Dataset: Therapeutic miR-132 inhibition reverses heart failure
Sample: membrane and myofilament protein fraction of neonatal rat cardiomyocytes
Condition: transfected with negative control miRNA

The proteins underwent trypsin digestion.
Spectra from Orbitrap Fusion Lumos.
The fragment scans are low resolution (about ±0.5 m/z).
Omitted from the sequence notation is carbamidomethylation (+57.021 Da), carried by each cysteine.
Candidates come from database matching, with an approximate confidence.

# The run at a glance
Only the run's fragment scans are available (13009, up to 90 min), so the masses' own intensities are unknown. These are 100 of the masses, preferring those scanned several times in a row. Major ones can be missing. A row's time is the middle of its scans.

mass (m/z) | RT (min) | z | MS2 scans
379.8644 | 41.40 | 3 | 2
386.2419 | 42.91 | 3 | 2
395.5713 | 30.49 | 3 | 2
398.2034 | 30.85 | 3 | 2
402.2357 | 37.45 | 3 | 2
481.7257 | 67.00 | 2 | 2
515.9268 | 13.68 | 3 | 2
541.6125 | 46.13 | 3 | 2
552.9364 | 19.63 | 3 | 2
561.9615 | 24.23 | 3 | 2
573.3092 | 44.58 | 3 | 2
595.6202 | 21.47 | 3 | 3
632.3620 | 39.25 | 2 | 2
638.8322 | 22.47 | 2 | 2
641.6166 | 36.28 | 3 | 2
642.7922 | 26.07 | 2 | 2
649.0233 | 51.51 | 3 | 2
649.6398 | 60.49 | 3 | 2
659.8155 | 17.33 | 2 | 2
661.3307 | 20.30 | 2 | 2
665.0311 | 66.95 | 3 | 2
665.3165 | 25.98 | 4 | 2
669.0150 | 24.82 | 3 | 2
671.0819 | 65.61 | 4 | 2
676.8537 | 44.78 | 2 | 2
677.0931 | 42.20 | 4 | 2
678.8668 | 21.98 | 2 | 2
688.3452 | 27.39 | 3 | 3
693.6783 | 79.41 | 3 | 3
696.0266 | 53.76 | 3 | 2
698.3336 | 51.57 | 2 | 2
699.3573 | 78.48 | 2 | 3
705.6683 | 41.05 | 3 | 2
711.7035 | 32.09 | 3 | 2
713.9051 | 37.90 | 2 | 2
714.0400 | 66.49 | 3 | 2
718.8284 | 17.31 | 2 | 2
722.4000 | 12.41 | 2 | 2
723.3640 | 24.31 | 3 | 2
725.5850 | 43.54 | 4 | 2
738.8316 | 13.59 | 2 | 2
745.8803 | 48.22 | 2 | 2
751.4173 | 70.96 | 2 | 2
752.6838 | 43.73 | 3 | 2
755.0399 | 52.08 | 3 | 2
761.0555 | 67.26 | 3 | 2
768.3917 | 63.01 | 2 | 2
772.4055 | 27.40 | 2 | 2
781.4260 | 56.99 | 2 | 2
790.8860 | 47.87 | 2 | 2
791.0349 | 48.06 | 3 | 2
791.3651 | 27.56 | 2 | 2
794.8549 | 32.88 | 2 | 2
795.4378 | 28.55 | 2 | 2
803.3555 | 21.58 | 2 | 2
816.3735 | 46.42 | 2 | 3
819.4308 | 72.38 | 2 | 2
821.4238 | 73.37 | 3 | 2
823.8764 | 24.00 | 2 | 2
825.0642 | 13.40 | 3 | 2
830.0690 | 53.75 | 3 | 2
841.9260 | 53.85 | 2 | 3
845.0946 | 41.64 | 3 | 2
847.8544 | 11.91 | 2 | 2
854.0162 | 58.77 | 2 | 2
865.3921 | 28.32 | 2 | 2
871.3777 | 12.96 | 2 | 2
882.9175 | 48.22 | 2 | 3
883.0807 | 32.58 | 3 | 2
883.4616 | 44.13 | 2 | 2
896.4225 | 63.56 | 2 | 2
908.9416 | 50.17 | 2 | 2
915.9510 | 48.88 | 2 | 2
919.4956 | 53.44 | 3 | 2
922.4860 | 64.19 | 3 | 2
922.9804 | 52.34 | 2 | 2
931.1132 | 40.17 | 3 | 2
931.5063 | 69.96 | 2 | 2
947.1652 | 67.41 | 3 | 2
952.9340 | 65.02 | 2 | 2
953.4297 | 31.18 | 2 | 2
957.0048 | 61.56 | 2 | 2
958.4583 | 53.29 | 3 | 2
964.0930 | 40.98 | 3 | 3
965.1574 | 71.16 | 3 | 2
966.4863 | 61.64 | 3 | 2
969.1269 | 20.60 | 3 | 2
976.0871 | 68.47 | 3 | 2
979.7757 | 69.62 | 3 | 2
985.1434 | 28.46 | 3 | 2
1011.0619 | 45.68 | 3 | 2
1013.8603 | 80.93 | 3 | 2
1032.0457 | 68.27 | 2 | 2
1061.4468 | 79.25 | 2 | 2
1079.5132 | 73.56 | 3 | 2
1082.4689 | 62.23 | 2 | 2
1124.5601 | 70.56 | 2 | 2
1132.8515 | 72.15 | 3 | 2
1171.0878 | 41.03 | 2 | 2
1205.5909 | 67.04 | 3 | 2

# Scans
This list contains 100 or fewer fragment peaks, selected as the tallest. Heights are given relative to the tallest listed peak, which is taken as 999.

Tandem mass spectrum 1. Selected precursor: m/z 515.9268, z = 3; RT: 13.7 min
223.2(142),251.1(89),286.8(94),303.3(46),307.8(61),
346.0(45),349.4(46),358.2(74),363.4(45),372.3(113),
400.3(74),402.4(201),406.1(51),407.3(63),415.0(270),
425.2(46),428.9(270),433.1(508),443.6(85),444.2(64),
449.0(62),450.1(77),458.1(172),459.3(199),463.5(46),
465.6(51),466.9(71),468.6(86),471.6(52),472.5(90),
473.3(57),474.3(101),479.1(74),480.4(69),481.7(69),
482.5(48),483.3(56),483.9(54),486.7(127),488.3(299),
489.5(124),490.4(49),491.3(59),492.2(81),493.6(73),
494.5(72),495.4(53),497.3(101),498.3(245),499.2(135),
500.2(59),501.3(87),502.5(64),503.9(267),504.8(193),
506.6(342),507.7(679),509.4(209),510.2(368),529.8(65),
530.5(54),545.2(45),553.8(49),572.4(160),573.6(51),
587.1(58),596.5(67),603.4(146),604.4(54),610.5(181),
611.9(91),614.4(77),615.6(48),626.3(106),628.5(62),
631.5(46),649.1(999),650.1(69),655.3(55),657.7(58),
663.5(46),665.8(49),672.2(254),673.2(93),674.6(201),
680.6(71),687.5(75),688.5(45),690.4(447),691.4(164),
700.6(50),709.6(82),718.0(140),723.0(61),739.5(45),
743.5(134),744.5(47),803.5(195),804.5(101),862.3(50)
Ions assigned:
372.3  b6++ or a3
400.3  b3
402.4  y7++
428.9  b7++
472.5  b8++
488.3  y4
489.5  y4 iso1
497.3  b4-H2O
498.3  b4-NH3
510.2  precursor-H2O+++
603.4  y5
604.4  y5 iso1
614.4  b5
672.2  b11++
690.4  y6
691.4  y6 iso1
743.5  b6
744.5  b6 iso1
803.5  y7
804.5  y7 iso1
Proposed peptide: RKDDVELSDFHGK 0.99
Source protein: Pyruvate dehydrogenase phosphatase regulatory subunit, mitochondrial (Pdpr, A0A8I5ZQQ3)

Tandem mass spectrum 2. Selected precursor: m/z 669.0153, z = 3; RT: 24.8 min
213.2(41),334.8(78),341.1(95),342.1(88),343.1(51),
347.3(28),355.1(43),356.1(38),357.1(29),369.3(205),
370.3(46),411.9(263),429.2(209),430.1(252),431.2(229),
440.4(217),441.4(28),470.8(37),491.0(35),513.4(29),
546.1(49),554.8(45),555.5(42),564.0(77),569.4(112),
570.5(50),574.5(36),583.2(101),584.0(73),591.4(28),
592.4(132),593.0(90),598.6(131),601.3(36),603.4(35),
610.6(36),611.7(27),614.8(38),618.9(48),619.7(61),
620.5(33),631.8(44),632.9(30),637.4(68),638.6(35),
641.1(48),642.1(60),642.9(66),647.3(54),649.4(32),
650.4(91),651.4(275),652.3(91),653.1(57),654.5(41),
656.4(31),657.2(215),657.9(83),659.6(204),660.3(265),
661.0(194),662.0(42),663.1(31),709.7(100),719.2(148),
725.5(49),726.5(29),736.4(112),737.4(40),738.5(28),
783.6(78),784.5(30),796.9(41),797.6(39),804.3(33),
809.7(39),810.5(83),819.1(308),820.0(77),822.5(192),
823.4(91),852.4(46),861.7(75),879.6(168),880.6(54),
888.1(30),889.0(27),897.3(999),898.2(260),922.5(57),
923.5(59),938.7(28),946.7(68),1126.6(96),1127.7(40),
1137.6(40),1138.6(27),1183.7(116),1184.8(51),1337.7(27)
Ions assigned:
213.2  b2
369.3  y3
370.3  y3 iso1
411.9  y8++
440.4  y4
441.4  y4 iso1
491.0  y10++
513.4  b10++
564.0  b11++
569.4  b5
570.5  b5 iso1
591.4  y12++
592.4  b12++
598.6  y18+++
641.1  b13++
649.4  b6-NH3
650.4  y6-H2O
651.4  y6-NH3
652.3  y6-NH3 iso1
660.3  b14-H2O++
719.2  y15++
725.5  y7
726.5  y7 iso1
783.6  b16++
819.1  b17++
822.5  y8
823.4  y8 iso1
879.6  y9
880.6  y9 iso1
897.3  y18++
938.7  b9
1126.6  b11
1127.7  b11 iso1
1183.7  b12
1184.8  b12 iso1
1337.7  b14
Proposed peptide: IVAERPGTNSTGPGPMAPPR 0.99
Source protein: Transcription intermediary factor 1-beta (Trim28, O08629)

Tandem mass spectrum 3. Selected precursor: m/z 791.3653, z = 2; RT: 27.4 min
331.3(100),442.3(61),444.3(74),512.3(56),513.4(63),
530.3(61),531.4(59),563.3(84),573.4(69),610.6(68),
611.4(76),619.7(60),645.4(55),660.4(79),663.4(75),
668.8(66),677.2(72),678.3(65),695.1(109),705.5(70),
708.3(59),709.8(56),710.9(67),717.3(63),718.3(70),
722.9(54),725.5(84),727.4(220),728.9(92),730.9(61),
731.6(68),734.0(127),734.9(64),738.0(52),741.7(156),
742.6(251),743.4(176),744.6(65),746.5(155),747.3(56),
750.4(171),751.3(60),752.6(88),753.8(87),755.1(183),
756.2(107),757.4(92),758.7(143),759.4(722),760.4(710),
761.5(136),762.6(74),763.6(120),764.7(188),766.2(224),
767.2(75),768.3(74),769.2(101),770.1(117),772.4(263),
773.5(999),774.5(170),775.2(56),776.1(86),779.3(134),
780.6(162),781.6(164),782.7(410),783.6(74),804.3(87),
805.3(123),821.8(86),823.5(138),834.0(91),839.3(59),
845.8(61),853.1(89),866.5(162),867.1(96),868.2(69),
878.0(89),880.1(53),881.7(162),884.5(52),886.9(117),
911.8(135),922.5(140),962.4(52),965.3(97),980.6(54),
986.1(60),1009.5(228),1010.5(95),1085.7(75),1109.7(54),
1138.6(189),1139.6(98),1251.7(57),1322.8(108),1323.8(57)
Ions assigned:
331.3  b3 or y3-NH3
444.3  b4
645.4  y6-NH3
660.4  b6
759.4  y7
782.7  precursor-H2O++
823.5  b7
922.5  y8
1009.5  y9
1010.5  y9 iso1
1138.6  y10
1139.6  y10 iso1
1251.7  y11
1322.8  y12
1323.8  y12 iso1
Proposed peptide: MQALESYPANENSK 0.99
Source protein: mRNA cap guanine-N(7) methyltransferase (Rnmt, Q5U2U7)

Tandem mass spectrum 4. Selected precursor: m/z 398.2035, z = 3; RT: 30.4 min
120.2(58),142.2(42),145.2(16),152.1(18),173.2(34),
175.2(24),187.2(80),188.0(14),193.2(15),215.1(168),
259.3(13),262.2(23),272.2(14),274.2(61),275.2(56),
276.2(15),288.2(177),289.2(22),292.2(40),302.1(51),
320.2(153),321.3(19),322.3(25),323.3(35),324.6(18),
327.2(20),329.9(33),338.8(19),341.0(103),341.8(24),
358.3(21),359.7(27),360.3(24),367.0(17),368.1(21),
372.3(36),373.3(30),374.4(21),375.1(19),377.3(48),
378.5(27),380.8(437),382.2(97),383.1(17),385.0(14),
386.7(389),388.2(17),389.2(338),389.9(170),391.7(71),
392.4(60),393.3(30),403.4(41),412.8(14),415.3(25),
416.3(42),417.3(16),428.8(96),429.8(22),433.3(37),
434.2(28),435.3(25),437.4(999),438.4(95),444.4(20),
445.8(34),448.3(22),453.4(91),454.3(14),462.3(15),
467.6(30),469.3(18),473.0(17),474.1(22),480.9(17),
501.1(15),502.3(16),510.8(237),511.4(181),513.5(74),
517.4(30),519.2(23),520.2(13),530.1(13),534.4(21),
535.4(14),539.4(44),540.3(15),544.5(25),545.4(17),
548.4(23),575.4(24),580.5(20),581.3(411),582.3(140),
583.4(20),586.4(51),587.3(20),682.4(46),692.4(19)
Ions assigned:
120.2  imm. F
173.2  b2
175.2  y1
288.2  y2
320.2  b3
341.0  y8+++
380.8  y6++
386.7  b7-H2O++
403.4  y3
433.3  b4
437.4  y7++
453.4  b8++
510.8  y8++
517.4  y4
548.4  b5
Proposed peptide: DGFIDKNDLR 0.99
Source protein: Myosin regulatory light chain 2, ventricular/cardiac muscle isoform (Myl2, P08733)

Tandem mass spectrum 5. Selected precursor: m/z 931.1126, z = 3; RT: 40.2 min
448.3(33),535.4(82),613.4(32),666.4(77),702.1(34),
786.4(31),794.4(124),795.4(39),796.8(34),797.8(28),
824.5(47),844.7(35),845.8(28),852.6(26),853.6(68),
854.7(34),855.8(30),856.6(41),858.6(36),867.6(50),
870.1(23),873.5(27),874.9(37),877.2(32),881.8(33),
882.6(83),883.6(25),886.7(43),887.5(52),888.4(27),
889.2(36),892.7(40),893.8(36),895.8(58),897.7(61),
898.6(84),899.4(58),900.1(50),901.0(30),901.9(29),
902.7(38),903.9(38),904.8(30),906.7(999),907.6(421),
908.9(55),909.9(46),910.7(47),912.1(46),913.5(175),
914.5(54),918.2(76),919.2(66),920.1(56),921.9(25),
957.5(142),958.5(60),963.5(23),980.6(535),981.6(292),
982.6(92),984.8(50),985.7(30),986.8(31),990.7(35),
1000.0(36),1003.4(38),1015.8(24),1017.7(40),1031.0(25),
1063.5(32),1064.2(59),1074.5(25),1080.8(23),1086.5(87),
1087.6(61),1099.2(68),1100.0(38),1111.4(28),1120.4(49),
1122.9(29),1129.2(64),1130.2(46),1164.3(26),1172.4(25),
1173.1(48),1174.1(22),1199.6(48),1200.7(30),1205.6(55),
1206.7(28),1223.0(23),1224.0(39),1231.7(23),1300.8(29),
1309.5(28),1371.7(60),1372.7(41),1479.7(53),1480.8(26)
Ions assigned:
448.3  y4
535.4  y5
666.4  y6
794.4  y7
795.4  y7 iso1
824.5  b7
906.7  y16++
957.5  y8
958.5  y8 iso1
980.6  b9
981.6  b9 iso1
1086.5  y9
1087.6  y9 iso1
1199.6  y10
1200.7  y10 iso1
1205.6  b11
1206.7  b11 iso1
1371.7  y12
1372.7  y12 iso1
Proposed peptide: KTTTYTQGVPQSQGDLEYQMSTTAR 0.99
Source protein: Junction plakoglobin (Jup, Q6P0K8)

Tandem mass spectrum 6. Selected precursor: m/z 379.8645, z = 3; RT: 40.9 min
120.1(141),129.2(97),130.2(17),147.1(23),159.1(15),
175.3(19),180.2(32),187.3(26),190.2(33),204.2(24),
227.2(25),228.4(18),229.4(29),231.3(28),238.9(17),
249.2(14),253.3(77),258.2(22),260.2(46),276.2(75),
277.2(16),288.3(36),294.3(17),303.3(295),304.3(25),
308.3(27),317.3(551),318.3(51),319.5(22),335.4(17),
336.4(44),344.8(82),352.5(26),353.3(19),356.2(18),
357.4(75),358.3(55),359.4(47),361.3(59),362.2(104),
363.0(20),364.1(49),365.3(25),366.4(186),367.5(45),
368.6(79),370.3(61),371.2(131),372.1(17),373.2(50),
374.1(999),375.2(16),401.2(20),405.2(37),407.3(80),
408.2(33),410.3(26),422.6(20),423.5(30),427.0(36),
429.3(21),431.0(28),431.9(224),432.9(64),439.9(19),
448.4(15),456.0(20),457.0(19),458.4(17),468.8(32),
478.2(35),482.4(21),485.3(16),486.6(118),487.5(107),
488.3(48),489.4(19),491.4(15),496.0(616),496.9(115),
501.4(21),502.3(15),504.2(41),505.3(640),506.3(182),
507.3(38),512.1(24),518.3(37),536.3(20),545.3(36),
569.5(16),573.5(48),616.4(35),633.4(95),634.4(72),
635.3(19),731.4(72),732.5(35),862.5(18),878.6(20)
Ions assigned:
120.1  imm. F
129.2  y1-H2O
147.1  y1
258.2  b2-H2O
260.2  y2
276.2  b2
317.3  b5++
366.4  y6++
374.1  precursor-H2O+++
407.3  b3
431.9  y7++
496.0  y8++
504.2  b4
505.3  y4
506.3  y4 iso1
633.4  b5
731.4  y6
732.5  y6 iso1
862.5  y7
Proposed peptide: FKMPEMNIK 0.99
Source protein: AHNAK nucleoprotein (Ahnak, A0ABK0LFP9)

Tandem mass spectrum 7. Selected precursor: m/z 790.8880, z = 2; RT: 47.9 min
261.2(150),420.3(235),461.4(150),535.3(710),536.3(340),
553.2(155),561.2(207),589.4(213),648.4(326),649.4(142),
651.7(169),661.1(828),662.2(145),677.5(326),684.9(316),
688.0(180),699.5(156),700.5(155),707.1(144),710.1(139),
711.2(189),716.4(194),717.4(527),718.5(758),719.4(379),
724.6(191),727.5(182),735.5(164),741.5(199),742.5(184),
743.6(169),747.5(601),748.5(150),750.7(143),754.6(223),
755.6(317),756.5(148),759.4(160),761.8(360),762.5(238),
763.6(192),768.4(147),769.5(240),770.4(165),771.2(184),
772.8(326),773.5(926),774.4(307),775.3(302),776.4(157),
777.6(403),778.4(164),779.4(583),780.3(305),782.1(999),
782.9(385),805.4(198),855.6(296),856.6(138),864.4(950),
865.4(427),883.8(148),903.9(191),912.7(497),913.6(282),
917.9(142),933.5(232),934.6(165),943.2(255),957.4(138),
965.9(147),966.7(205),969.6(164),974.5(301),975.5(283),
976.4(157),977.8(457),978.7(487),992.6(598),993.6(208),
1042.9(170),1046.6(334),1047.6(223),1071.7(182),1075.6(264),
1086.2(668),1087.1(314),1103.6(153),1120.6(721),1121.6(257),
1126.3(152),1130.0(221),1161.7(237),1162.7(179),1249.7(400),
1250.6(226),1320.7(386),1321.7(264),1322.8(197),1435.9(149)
Ions assigned:
261.2  b2
420.3  y3
461.4  b4
535.3  y4
536.3  y4 iso1
589.4  b5
648.4  y5
649.4  y5 iso1
661.1  y11++
699.5  b6-H2O
717.4  b6 or y12++
759.4  y6-H2O
777.6  y6
778.4  y6 iso1
782.1  precursor-H2O++
864.4  y7
865.4  y7 iso1
933.5  b8
934.6  b8 iso1
992.6  y8
993.6  y8 iso1
1046.6  b9
1047.6  b9 iso1
1103.6  y9-NH3
1120.6  y9
1121.6  y9 iso1
1161.7  b10
1162.7  b10 iso1
1249.7  y10
1250.6  y10 iso1
1320.7  y11
Proposed peptide: FLAEQQSEIDCLK 0.99
Source protein: Nucleoprotein TPR (Tpr, F1MA98)

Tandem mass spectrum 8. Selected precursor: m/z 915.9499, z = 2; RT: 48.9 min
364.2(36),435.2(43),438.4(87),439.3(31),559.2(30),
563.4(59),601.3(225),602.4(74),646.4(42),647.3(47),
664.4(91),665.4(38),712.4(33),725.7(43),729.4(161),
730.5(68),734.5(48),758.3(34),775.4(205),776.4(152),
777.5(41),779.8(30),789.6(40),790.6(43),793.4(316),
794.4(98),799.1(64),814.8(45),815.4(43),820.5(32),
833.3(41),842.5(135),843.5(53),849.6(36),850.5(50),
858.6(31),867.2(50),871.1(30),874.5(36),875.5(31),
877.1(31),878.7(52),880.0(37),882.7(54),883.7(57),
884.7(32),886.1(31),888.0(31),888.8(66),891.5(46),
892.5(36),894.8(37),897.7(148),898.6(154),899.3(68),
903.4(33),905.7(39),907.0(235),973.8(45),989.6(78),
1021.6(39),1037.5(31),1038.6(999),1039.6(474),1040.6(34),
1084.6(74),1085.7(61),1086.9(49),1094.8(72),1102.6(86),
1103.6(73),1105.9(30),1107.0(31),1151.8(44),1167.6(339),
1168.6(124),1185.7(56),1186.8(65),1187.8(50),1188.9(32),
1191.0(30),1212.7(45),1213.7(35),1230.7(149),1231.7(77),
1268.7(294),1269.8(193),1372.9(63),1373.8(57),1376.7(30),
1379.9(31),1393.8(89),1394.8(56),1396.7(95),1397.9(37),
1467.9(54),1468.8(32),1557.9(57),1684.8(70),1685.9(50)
Ions assigned:
364.2  b3
435.2  b4
438.4  y3
439.3  y3 iso1
563.4  b5
601.3  y4
602.4  y4 iso1
646.4  b6-H2O
647.3  b6-NH3
664.4  b6
665.4  b6 iso1
712.4  y5-NH3
729.4  y5
730.5  y5 iso1
775.4  b7-H2O
793.4  b7
794.4  b7 iso1
842.5  y6
843.5  y6 iso1
907.0  precursor-H2O++
989.6  b9
1021.6  y8-NH3
1038.6  y8
1039.6  y8 iso1
1084.6  b10-H2O
1102.6  b10
1103.6  b10 iso1
1167.6  y9
1168.6  y9 iso1
1212.7  b11-H2O
1230.7  b11
1231.7  b11 iso1
1268.7  y10
1269.8  y10 iso1
1376.7  b12-NH3
1393.8  b12
1394.8  b12 iso1
1396.7  y11
1397.9  y11 iso1
1467.9  y12
1468.8  y12 iso1
1684.8  b14
1685.9  b14 iso1
Proposed peptide: AYEAQTEPVLQYYQK 0.99
Source protein: GTP:AMP phosphotransferase AK3, mitochondrial (Ak3, P29411)

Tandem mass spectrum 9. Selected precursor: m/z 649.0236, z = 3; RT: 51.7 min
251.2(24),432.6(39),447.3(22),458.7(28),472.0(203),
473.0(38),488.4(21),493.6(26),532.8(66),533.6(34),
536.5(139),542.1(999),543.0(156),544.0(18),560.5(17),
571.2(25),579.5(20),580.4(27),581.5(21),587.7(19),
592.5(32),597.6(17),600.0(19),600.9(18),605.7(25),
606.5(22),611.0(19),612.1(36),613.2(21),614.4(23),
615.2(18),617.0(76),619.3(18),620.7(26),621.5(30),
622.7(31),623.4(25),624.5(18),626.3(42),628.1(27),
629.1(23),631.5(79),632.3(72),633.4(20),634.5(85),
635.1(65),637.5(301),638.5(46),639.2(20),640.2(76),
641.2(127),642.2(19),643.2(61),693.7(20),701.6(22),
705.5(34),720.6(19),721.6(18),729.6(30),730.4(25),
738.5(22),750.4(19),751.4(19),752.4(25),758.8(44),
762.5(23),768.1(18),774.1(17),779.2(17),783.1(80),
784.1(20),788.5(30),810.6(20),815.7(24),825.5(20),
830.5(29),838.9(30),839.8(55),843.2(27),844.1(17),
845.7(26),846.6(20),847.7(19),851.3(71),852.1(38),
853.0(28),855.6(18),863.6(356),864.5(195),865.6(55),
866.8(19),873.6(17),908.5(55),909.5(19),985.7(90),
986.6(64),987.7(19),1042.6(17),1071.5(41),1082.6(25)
Ions assigned:
251.2  b2
472.0  b9-H2O++
488.4  y4
542.1  y10++
705.5  b6
762.5  b7
863.6  b8
864.5  b8 iso1
985.7  y9
986.6  y9 iso1
1082.6  y10
Proposed peptide: LHIIEVGTPPTGNQPFPK 0.99
Source protein: Clathrin heavy chain 1 (Cltc, P11442)

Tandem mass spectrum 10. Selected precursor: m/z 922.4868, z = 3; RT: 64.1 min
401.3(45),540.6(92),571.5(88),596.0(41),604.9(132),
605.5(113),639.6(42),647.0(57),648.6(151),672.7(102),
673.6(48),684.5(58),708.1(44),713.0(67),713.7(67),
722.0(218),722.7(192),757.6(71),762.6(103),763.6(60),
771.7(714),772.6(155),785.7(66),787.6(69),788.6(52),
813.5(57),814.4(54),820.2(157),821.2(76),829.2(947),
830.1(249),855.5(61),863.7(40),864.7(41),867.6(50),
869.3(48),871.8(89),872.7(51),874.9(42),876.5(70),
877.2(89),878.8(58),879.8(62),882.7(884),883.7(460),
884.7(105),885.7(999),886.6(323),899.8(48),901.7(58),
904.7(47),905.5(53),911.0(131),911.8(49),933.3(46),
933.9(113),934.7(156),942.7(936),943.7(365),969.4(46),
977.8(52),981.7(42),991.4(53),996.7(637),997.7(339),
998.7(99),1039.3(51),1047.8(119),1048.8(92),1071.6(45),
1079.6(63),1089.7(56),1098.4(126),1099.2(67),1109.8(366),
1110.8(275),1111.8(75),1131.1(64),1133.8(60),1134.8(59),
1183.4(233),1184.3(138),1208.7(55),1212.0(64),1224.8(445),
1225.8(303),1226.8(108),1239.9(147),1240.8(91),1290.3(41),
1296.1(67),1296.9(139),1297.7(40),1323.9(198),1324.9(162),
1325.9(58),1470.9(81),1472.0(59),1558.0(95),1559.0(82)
Ions assigned:
401.3  y3
540.6  b9++
571.5  y5
604.9  b10++
648.6  b11++
672.7  y6
673.6  y6 iso1
684.5  b6
722.0  b12++
762.6  b13-H2O++
771.7  b13++
785.7  y7
813.5  b7
820.2  b14-H2O++
829.2  b14++
882.7  y8
883.7  y8 iso1
885.7  b15++
942.7  b16++
996.7  y9
997.7  y9 iso1
1047.8  b18++
1079.6  b9
1098.4  b19++
1109.8  y10
1110.8  y10 iso1
1183.4  b21++
1208.7  b10
1224.8  y11
1225.8  y11 iso1
1239.9  b22++
1323.9  y12
1324.9  y12 iso1
1470.9  y13
1472.0  y13 iso1
1558.0  y14
1559.0  y14 iso1
Proposed peptide: GMRPNKEEHESFVDINPLTGIILR 0.99
Source protein: Lysosome membrane protein 2 (Scarb2, P27615)

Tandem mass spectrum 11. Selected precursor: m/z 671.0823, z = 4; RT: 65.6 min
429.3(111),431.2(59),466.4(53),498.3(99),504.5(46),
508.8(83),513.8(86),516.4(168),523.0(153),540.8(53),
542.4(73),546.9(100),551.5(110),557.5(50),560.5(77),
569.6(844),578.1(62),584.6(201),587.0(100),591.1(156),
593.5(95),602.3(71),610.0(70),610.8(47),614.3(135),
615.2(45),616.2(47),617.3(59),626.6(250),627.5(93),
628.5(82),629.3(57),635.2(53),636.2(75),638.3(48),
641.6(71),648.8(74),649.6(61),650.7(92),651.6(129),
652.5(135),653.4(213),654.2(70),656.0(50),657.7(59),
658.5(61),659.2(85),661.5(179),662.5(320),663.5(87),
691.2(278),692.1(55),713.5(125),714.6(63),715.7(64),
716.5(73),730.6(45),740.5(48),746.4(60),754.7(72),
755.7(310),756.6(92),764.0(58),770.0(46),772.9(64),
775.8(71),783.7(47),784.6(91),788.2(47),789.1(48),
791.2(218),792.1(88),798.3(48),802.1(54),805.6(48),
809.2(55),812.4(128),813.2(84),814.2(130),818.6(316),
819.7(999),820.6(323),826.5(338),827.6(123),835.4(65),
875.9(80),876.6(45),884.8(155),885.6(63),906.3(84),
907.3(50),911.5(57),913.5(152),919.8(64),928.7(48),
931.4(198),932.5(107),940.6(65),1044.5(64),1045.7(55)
Ions assigned:
523.0  b9++
551.5  b10++
587.0  b11++
614.3  b5
615.2  b5 iso1
651.6  b12++
691.2  y12++
755.7  y13++
791.2  y14++
819.7  y15++
875.9  y16++
913.5  b8-H2O
931.4  b8
932.5  b8 iso1
1044.5  b9
Proposed peptide: TFEHVTSEIGAEEAEEVGVEHLLR 0.90
Source protein: Proteasome 26S subunit, non-ATPase 7 (Psmd7, D4AEH3)

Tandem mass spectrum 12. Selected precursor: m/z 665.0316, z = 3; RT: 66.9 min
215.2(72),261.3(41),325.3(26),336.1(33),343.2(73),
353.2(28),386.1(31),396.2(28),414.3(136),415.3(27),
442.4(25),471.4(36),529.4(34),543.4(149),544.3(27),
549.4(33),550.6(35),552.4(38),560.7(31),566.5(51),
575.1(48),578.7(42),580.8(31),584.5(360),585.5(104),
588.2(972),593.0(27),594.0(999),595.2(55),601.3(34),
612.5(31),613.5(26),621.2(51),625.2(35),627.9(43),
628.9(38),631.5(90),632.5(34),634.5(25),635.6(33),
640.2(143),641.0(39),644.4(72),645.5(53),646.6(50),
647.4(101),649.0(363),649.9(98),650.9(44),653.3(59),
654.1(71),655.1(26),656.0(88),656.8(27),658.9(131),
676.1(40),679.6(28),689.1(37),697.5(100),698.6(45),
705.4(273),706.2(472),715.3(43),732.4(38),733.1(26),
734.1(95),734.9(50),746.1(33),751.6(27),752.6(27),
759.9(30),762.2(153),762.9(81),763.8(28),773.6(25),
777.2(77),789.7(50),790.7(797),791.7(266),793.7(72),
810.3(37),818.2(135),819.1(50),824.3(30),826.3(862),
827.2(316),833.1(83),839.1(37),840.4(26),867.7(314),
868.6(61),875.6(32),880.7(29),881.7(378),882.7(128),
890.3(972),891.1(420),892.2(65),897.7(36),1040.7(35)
Ions assigned:
215.2  b2
343.2  b3
414.3  b4
415.3  b4 iso1
584.5  b6 or y10++
594.0  y16+++
631.5  y17+++
649.0  y11++
697.5  b7
698.6  b7 iso1
705.4  y12++
762.2  y13++
790.7  y14++
826.3  y15++
890.3  y16++
Proposed peptide: TLQAGLLEPEVFHLNPSK 0.90
Source protein: Carnitine O-palmitoyltransferase 2, mitochondrial (Cpt2, P18886)

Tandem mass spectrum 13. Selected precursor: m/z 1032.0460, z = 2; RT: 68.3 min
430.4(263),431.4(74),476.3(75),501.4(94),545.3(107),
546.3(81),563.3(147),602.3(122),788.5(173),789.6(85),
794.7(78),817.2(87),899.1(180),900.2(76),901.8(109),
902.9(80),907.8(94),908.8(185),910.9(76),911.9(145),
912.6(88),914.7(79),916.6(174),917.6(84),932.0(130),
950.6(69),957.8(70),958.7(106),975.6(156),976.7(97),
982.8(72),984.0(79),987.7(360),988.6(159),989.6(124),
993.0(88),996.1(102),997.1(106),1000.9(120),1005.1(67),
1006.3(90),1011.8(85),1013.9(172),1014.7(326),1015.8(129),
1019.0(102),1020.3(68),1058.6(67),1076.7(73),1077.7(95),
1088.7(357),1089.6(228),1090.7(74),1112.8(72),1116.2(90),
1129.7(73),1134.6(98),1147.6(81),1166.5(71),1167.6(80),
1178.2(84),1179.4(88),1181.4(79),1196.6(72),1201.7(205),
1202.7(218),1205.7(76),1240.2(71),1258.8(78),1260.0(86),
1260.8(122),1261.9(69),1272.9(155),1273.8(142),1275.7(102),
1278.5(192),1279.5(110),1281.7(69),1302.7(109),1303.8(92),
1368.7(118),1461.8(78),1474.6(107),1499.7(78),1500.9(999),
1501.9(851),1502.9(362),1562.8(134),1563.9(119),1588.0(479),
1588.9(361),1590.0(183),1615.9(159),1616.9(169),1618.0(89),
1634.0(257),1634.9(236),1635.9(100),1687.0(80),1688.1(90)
Ions assigned:
430.4  y4
431.4  y4 iso1
476.3  b4
501.4  y5
545.3  b5-H2O
563.3  b5
602.3  y6
788.5  y7
789.6  y7 iso1
794.7  y15++
916.6  y8
917.6  y8 iso1
975.6  b9
976.7  b9 iso1
987.7  y9
988.6  y9 iso1
1058.6  b10-H2O
1076.7  b10
1088.7  y10
1089.6  y10 iso1
1129.7  b11-H2O
1147.6  b11
1201.7  y11
1258.8  b12-NH3
1275.7  b12
1302.7  y12
1303.8  y12 iso1
1461.8  b13
1500.9  y14
1501.9  y14 iso1
1562.8  b14
1563.9  b14 iso1
1588.0  y15
1588.9  y15 iso1
1615.9  b15-H2O
1634.0  b15
1634.9  b15 iso1
1687.0  y16
1688.1  y16 iso1
Proposed peptide: FTQVSPTTLTAQWTAPSVK 0.99
Source protein: Fibronectin (Fn1, P04937)

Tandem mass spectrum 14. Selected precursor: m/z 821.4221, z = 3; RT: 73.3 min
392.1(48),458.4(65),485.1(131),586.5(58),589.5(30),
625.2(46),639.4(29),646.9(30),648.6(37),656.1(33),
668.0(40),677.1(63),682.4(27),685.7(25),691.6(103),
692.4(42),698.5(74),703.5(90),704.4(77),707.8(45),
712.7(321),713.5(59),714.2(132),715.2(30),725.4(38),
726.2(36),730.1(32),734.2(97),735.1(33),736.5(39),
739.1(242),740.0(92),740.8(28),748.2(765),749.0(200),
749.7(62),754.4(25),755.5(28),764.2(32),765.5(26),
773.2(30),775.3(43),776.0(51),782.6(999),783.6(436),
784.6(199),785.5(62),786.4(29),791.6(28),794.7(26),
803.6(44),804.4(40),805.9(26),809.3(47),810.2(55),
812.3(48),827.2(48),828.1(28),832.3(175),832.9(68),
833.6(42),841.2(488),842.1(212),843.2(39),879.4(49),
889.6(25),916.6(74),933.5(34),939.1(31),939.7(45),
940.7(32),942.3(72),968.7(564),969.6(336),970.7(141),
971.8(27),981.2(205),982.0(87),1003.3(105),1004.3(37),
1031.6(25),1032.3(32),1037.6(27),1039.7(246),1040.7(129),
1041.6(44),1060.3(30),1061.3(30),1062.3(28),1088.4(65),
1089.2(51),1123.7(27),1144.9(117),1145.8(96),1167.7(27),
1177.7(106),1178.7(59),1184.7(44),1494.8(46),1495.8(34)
Ions assigned:
458.4  y4
485.1  y8++
586.5  y5
685.7  y6
703.5  b14-H2O++
712.7  b14++
739.1  b15-H2O++
748.2  b15++
782.6  y7
783.6  y7 iso1
832.3  b16-H2O++
841.2  b16++
939.1  b18++
968.7  y8
969.6  y8 iso1
1003.3  b19++
1031.6  b20++
1039.7  y9
1040.7  y9 iso1
1123.7  b10
1144.9  b22++
1494.8  b15
1495.8  b15 iso1
Proposed peptide: QIEGHTICALGDGAAWPVQGLIR 0.99
Source protein: NADH dehydrogenase [ubiquinone] flavoprotein 1, mitochondrial (Ndufv1, A0A8I6ALF5)

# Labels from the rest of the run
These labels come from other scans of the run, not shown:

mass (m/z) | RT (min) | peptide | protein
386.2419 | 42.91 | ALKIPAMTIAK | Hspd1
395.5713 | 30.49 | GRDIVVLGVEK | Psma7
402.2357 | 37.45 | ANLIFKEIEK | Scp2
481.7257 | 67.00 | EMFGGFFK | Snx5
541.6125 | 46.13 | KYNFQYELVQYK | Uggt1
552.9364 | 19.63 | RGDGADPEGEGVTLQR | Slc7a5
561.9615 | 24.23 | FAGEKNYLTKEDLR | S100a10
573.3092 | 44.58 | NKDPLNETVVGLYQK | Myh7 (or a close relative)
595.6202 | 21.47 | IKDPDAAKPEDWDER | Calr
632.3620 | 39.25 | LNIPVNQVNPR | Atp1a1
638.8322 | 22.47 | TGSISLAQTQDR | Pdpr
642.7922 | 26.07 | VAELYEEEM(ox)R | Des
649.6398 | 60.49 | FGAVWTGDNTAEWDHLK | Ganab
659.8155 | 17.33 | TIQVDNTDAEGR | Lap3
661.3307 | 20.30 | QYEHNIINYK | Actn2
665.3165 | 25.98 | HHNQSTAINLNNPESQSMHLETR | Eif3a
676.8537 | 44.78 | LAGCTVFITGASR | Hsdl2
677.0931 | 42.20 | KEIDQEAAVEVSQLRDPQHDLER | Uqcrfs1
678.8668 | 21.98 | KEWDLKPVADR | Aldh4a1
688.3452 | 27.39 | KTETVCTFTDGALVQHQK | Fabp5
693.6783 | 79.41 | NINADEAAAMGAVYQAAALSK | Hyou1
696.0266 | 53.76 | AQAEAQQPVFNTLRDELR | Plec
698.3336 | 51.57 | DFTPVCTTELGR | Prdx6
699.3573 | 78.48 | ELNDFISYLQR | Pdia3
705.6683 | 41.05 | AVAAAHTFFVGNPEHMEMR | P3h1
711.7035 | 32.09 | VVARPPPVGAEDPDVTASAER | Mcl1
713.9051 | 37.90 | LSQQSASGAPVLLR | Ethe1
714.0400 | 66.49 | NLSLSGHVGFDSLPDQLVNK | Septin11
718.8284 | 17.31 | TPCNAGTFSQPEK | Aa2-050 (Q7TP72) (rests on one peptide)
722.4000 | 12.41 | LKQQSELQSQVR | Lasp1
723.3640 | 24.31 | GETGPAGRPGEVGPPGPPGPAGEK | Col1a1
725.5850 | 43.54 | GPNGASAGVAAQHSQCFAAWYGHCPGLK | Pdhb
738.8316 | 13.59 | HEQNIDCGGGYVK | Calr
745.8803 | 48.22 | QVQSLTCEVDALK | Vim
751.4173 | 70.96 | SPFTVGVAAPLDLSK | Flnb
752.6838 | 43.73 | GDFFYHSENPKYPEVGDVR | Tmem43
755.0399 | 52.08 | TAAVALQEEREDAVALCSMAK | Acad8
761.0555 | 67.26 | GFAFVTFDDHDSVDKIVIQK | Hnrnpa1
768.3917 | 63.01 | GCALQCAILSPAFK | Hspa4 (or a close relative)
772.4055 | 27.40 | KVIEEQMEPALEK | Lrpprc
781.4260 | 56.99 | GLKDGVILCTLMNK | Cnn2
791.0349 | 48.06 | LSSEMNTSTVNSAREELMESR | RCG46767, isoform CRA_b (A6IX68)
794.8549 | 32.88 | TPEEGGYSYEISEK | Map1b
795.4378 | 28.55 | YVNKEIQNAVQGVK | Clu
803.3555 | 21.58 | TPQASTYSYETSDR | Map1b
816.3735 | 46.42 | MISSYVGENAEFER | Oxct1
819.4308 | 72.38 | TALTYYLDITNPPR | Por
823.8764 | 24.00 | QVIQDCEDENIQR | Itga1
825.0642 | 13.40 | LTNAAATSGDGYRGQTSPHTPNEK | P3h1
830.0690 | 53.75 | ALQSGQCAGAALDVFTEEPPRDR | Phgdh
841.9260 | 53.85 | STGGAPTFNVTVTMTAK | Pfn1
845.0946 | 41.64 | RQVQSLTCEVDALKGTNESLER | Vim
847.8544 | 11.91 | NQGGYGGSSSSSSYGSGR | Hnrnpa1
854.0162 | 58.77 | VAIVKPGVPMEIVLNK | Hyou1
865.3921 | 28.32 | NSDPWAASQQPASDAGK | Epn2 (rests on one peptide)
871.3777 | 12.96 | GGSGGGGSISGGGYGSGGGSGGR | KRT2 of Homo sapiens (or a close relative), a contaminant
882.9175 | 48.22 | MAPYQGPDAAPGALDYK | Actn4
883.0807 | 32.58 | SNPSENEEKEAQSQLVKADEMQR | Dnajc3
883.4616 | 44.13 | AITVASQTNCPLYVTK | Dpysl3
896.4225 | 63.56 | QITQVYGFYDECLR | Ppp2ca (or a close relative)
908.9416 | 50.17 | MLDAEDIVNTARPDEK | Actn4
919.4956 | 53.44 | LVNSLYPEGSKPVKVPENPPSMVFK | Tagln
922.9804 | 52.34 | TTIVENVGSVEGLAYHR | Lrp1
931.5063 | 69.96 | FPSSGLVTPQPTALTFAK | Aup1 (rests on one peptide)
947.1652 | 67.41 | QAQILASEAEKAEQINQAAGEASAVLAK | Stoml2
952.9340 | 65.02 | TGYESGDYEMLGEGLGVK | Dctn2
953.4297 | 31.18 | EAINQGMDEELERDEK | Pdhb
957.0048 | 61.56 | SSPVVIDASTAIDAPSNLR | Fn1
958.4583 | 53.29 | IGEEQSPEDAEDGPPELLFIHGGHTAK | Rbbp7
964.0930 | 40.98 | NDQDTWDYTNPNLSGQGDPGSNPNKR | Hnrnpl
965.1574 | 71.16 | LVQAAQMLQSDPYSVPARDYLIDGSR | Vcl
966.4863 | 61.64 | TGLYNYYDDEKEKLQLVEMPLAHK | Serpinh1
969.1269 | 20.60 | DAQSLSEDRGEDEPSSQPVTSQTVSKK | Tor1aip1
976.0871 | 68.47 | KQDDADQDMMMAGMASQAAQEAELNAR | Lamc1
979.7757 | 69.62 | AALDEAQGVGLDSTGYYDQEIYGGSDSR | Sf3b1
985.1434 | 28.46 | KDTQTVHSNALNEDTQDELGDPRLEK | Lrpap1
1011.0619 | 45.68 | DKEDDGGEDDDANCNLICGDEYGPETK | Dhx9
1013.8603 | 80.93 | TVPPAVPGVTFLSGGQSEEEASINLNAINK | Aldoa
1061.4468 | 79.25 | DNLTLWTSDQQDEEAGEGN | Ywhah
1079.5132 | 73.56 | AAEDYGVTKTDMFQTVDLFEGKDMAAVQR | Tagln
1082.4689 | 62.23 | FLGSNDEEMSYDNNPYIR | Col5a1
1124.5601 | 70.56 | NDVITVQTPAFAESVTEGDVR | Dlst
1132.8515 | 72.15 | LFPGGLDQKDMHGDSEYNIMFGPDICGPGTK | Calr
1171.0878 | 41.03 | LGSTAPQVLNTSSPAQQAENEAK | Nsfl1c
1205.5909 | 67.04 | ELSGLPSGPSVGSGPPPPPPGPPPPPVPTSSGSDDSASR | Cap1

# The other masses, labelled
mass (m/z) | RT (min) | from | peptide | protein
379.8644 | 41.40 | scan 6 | FKMPEMNIK | Ahnak
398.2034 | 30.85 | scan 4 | DGFIDKNDLR | Myl2
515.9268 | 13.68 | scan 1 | RKDDVELSDFHGK | Pdpr
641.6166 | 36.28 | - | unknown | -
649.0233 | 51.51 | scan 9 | LHIIEVGTPPTGNQPFPK | Cltc
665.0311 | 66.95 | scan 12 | TLQAGLLEPEVFHLNPSK | Cpt2
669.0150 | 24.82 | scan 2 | IVAERPGTNSTGPGPMAPPR | Trim28
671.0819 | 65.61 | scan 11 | TFEHVTSEIGAEEAEEVGVEHLLR | Psmd7
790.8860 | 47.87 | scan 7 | FLAEQQSEIDCLK | Tpr
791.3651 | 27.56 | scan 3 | MQALESYPANENSK | Rnmt
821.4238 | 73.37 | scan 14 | QIEGHTICALGDGAAWPVQGLIR | Ndufv1
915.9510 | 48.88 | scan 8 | AYEAQTEPVLQYYQK | Ak3
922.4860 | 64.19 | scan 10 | GMRPNKEEHESFVDINPLTGIILR | Scarb2
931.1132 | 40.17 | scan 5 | KTTTYTQGVPQSQGDLEYQMSTTAR | Jup
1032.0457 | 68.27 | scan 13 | FTQVSPTTLTAQWTAPSVK | Fn1

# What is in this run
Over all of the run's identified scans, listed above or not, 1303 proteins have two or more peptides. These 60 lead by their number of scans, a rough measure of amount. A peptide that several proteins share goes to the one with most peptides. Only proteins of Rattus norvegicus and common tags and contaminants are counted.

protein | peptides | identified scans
Actin, cytoplasmic 2 (Actg1, P63259) (or a close relative) | 36 | 131
Vimentin (Vim, P31000) | 47 | 110
Endoplasmic reticulum chaperone BiP (Hspa5, P06761) | 45 | 110
Endoplasmin (Hsp90b1, Q66HD0) | 52 | 97
60 kDa heat shock protein, mitochondrial (Hspd1, P63039) | 47 | 90
Desmin (Des, P48675) | 45 | 83
Protein disulfide-isomerase A3 (Pdia3, P11598) | 44 | 83
Filamin A (Flna, A0A8I5ZV49) | 63 | 80
Protein disulfide-isomerase (P4hb, P04785) | 43 | 80
ATP synthase F(1) complex subunit alpha, mitochondrial (Atp5f1a, P15999) | 38 | 71
Myosin-9 (Myh9, Q62812) | 61 | 70
Myosin-7 (Myh7, P02564) | 57 | 70
Prolow-density lipoprotein receptor-related protein 1 (Lrp1, G3V928) | 61 | 66
Aconitate hydratase, mitochondrial (Aco2, Q9ER34) | 41 | 66
ATP synthase F(1) complex catalytic subunit beta, mitochondrial (Atp5f1b, P10719) | 28 | 63
Plectin (Plec, P30427) | 57 | 61
Calreticulin (Calr, P18418) | 28 | 61
Stress-70 protein, mitochondrial (Hspa9, P48721) | 30 | 57
Sarcoplasmic/endoplasmic reticulum calcium ATPase 2 (Atp2a2, P11507) | 38 | 54
Tropomyosin alpha-1 chain (Tpm1, P04692) | 30 | 52
Sodium/potassium-transporting ATPase subunit alpha-1 (Atp1a1, P06685) | 30 | 51
Collagen alpha-1(I) chain (Col1a1, P02454) | 38 | 50
AHNAK nucleoprotein (Ahnak, A0ABK0LFP9) | 38 | 50
Talin 1 (Tln1, G3V852) | 39 | 47
Alpha-actinin-1 (Actn1, Q9Z1P2) | 36 | 46
Trifunctional enzyme subunit alpha, mitochondrial (Hadha, Q64428) | 31 | 45
Serpin H1 (Serpinh1, P29457) | 24 | 45
UDP-glucose:glycoprotein glucosyltransferase 1 (Uggt1, Q9JLA3) | 39 | 44
Actin, aortic smooth muscle (Acta2, P62738) (or a close relative) | 15 | 44
Prolyl 4-hydroxylase subunit alpha-1 (P4ha1, P54001) | 27 | 43
Clathrin heavy chain 1 (Cltc, P11442) | 36 | 41
Actinin alpha 2 (Actn2, A0A8I6ARF4) | 32 | 41
Heat shock cognate 71 kDa protein (Hspa8, P63018) | 26 | 41
Spectrin beta chain (Sptbn1, A6JQC5) | 35 | 40
Cation-independent mannose-6-phosphate receptor (Igf2r, G3V824) | 34 | 40
Spectrin alpha chain, non-erythrocytic 1 (Sptan1, P16086) | 34 | 39
Tubulin beta-5 chain (Tubb5, P69897) | 28 | 39
Hypoxia up-regulated protein 1 (Hyou1, Q63617) | 26 | 39
Nucleobindin-2 (Nucb2, Q9JI85) | 27 | 38
Annexin A2 (Anxa2, Q07936) | 26 | 38
2-oxoglutarate dehydrogenase complex component E1 (Ogdh, Q5XI78) | 30 | 37
Protein disulfide-isomerase A4 (Pdia4, P38659) | 27 | 37
Succinate dehydrogenase [ubiquinone] flavoprotein subunit, mitochondrial (Sdha, Q920L2) | 25 | 37
Fibronectin (Fn1, P04937) | 31 | 36
Isocitrate dehydrogenase [NADP], mitochondrial (Idh2, P56574) | 26 | 35
Aspartate aminotransferase, mitochondrial (Got2, P00507) | 22 | 34
Protein disulfide-isomerase A6 (Pdia6, Q63081) | 18 | 33
Transitional endoplasmic reticulum ATPase (Vcp, P46462) | 25 | 32
Prostacyclin synthase (Ptgis, Q62969) | 24 | 32
Calnexin (Canx, P35565) | 23 | 32
Alpha-actinin-4 (Actn4, Q9QXQ0) | 23 | 32
Reticulon-4 (Rtn4, Q9JK11) | 22 | 32
Heterogeneous nuclear ribonucleoprotein M (Hnrnpm, Q62826) | 26 | 31
Keratin, type II cytoskeletal 1 (KRT1, P04264, Homo sapiens), a common contaminant | 25 | 31
Aldehyde dehydrogenase, mitochondrial (Aldh2, P11884) | 24 | 31
Glucosidase II alpha subunit (Ganab, D3ZAN3) | 22 | 31
Guanine nucleotide-binding protein G(i) subunit alpha-2 (Gnai2, P04897) | 21 | 31
Methylmalonate-semialdehyde/malonate-semialdehyde dehydrogenase [acylating], mitochondrial (Aldh6a1, Q02253) | 21 | 31
Integrin beta-1 (Itgb1, P49134) | 20 | 31
Trifunctional enzyme subunit beta, mitochondrial (Hadhb, Q60587) | 23 | 30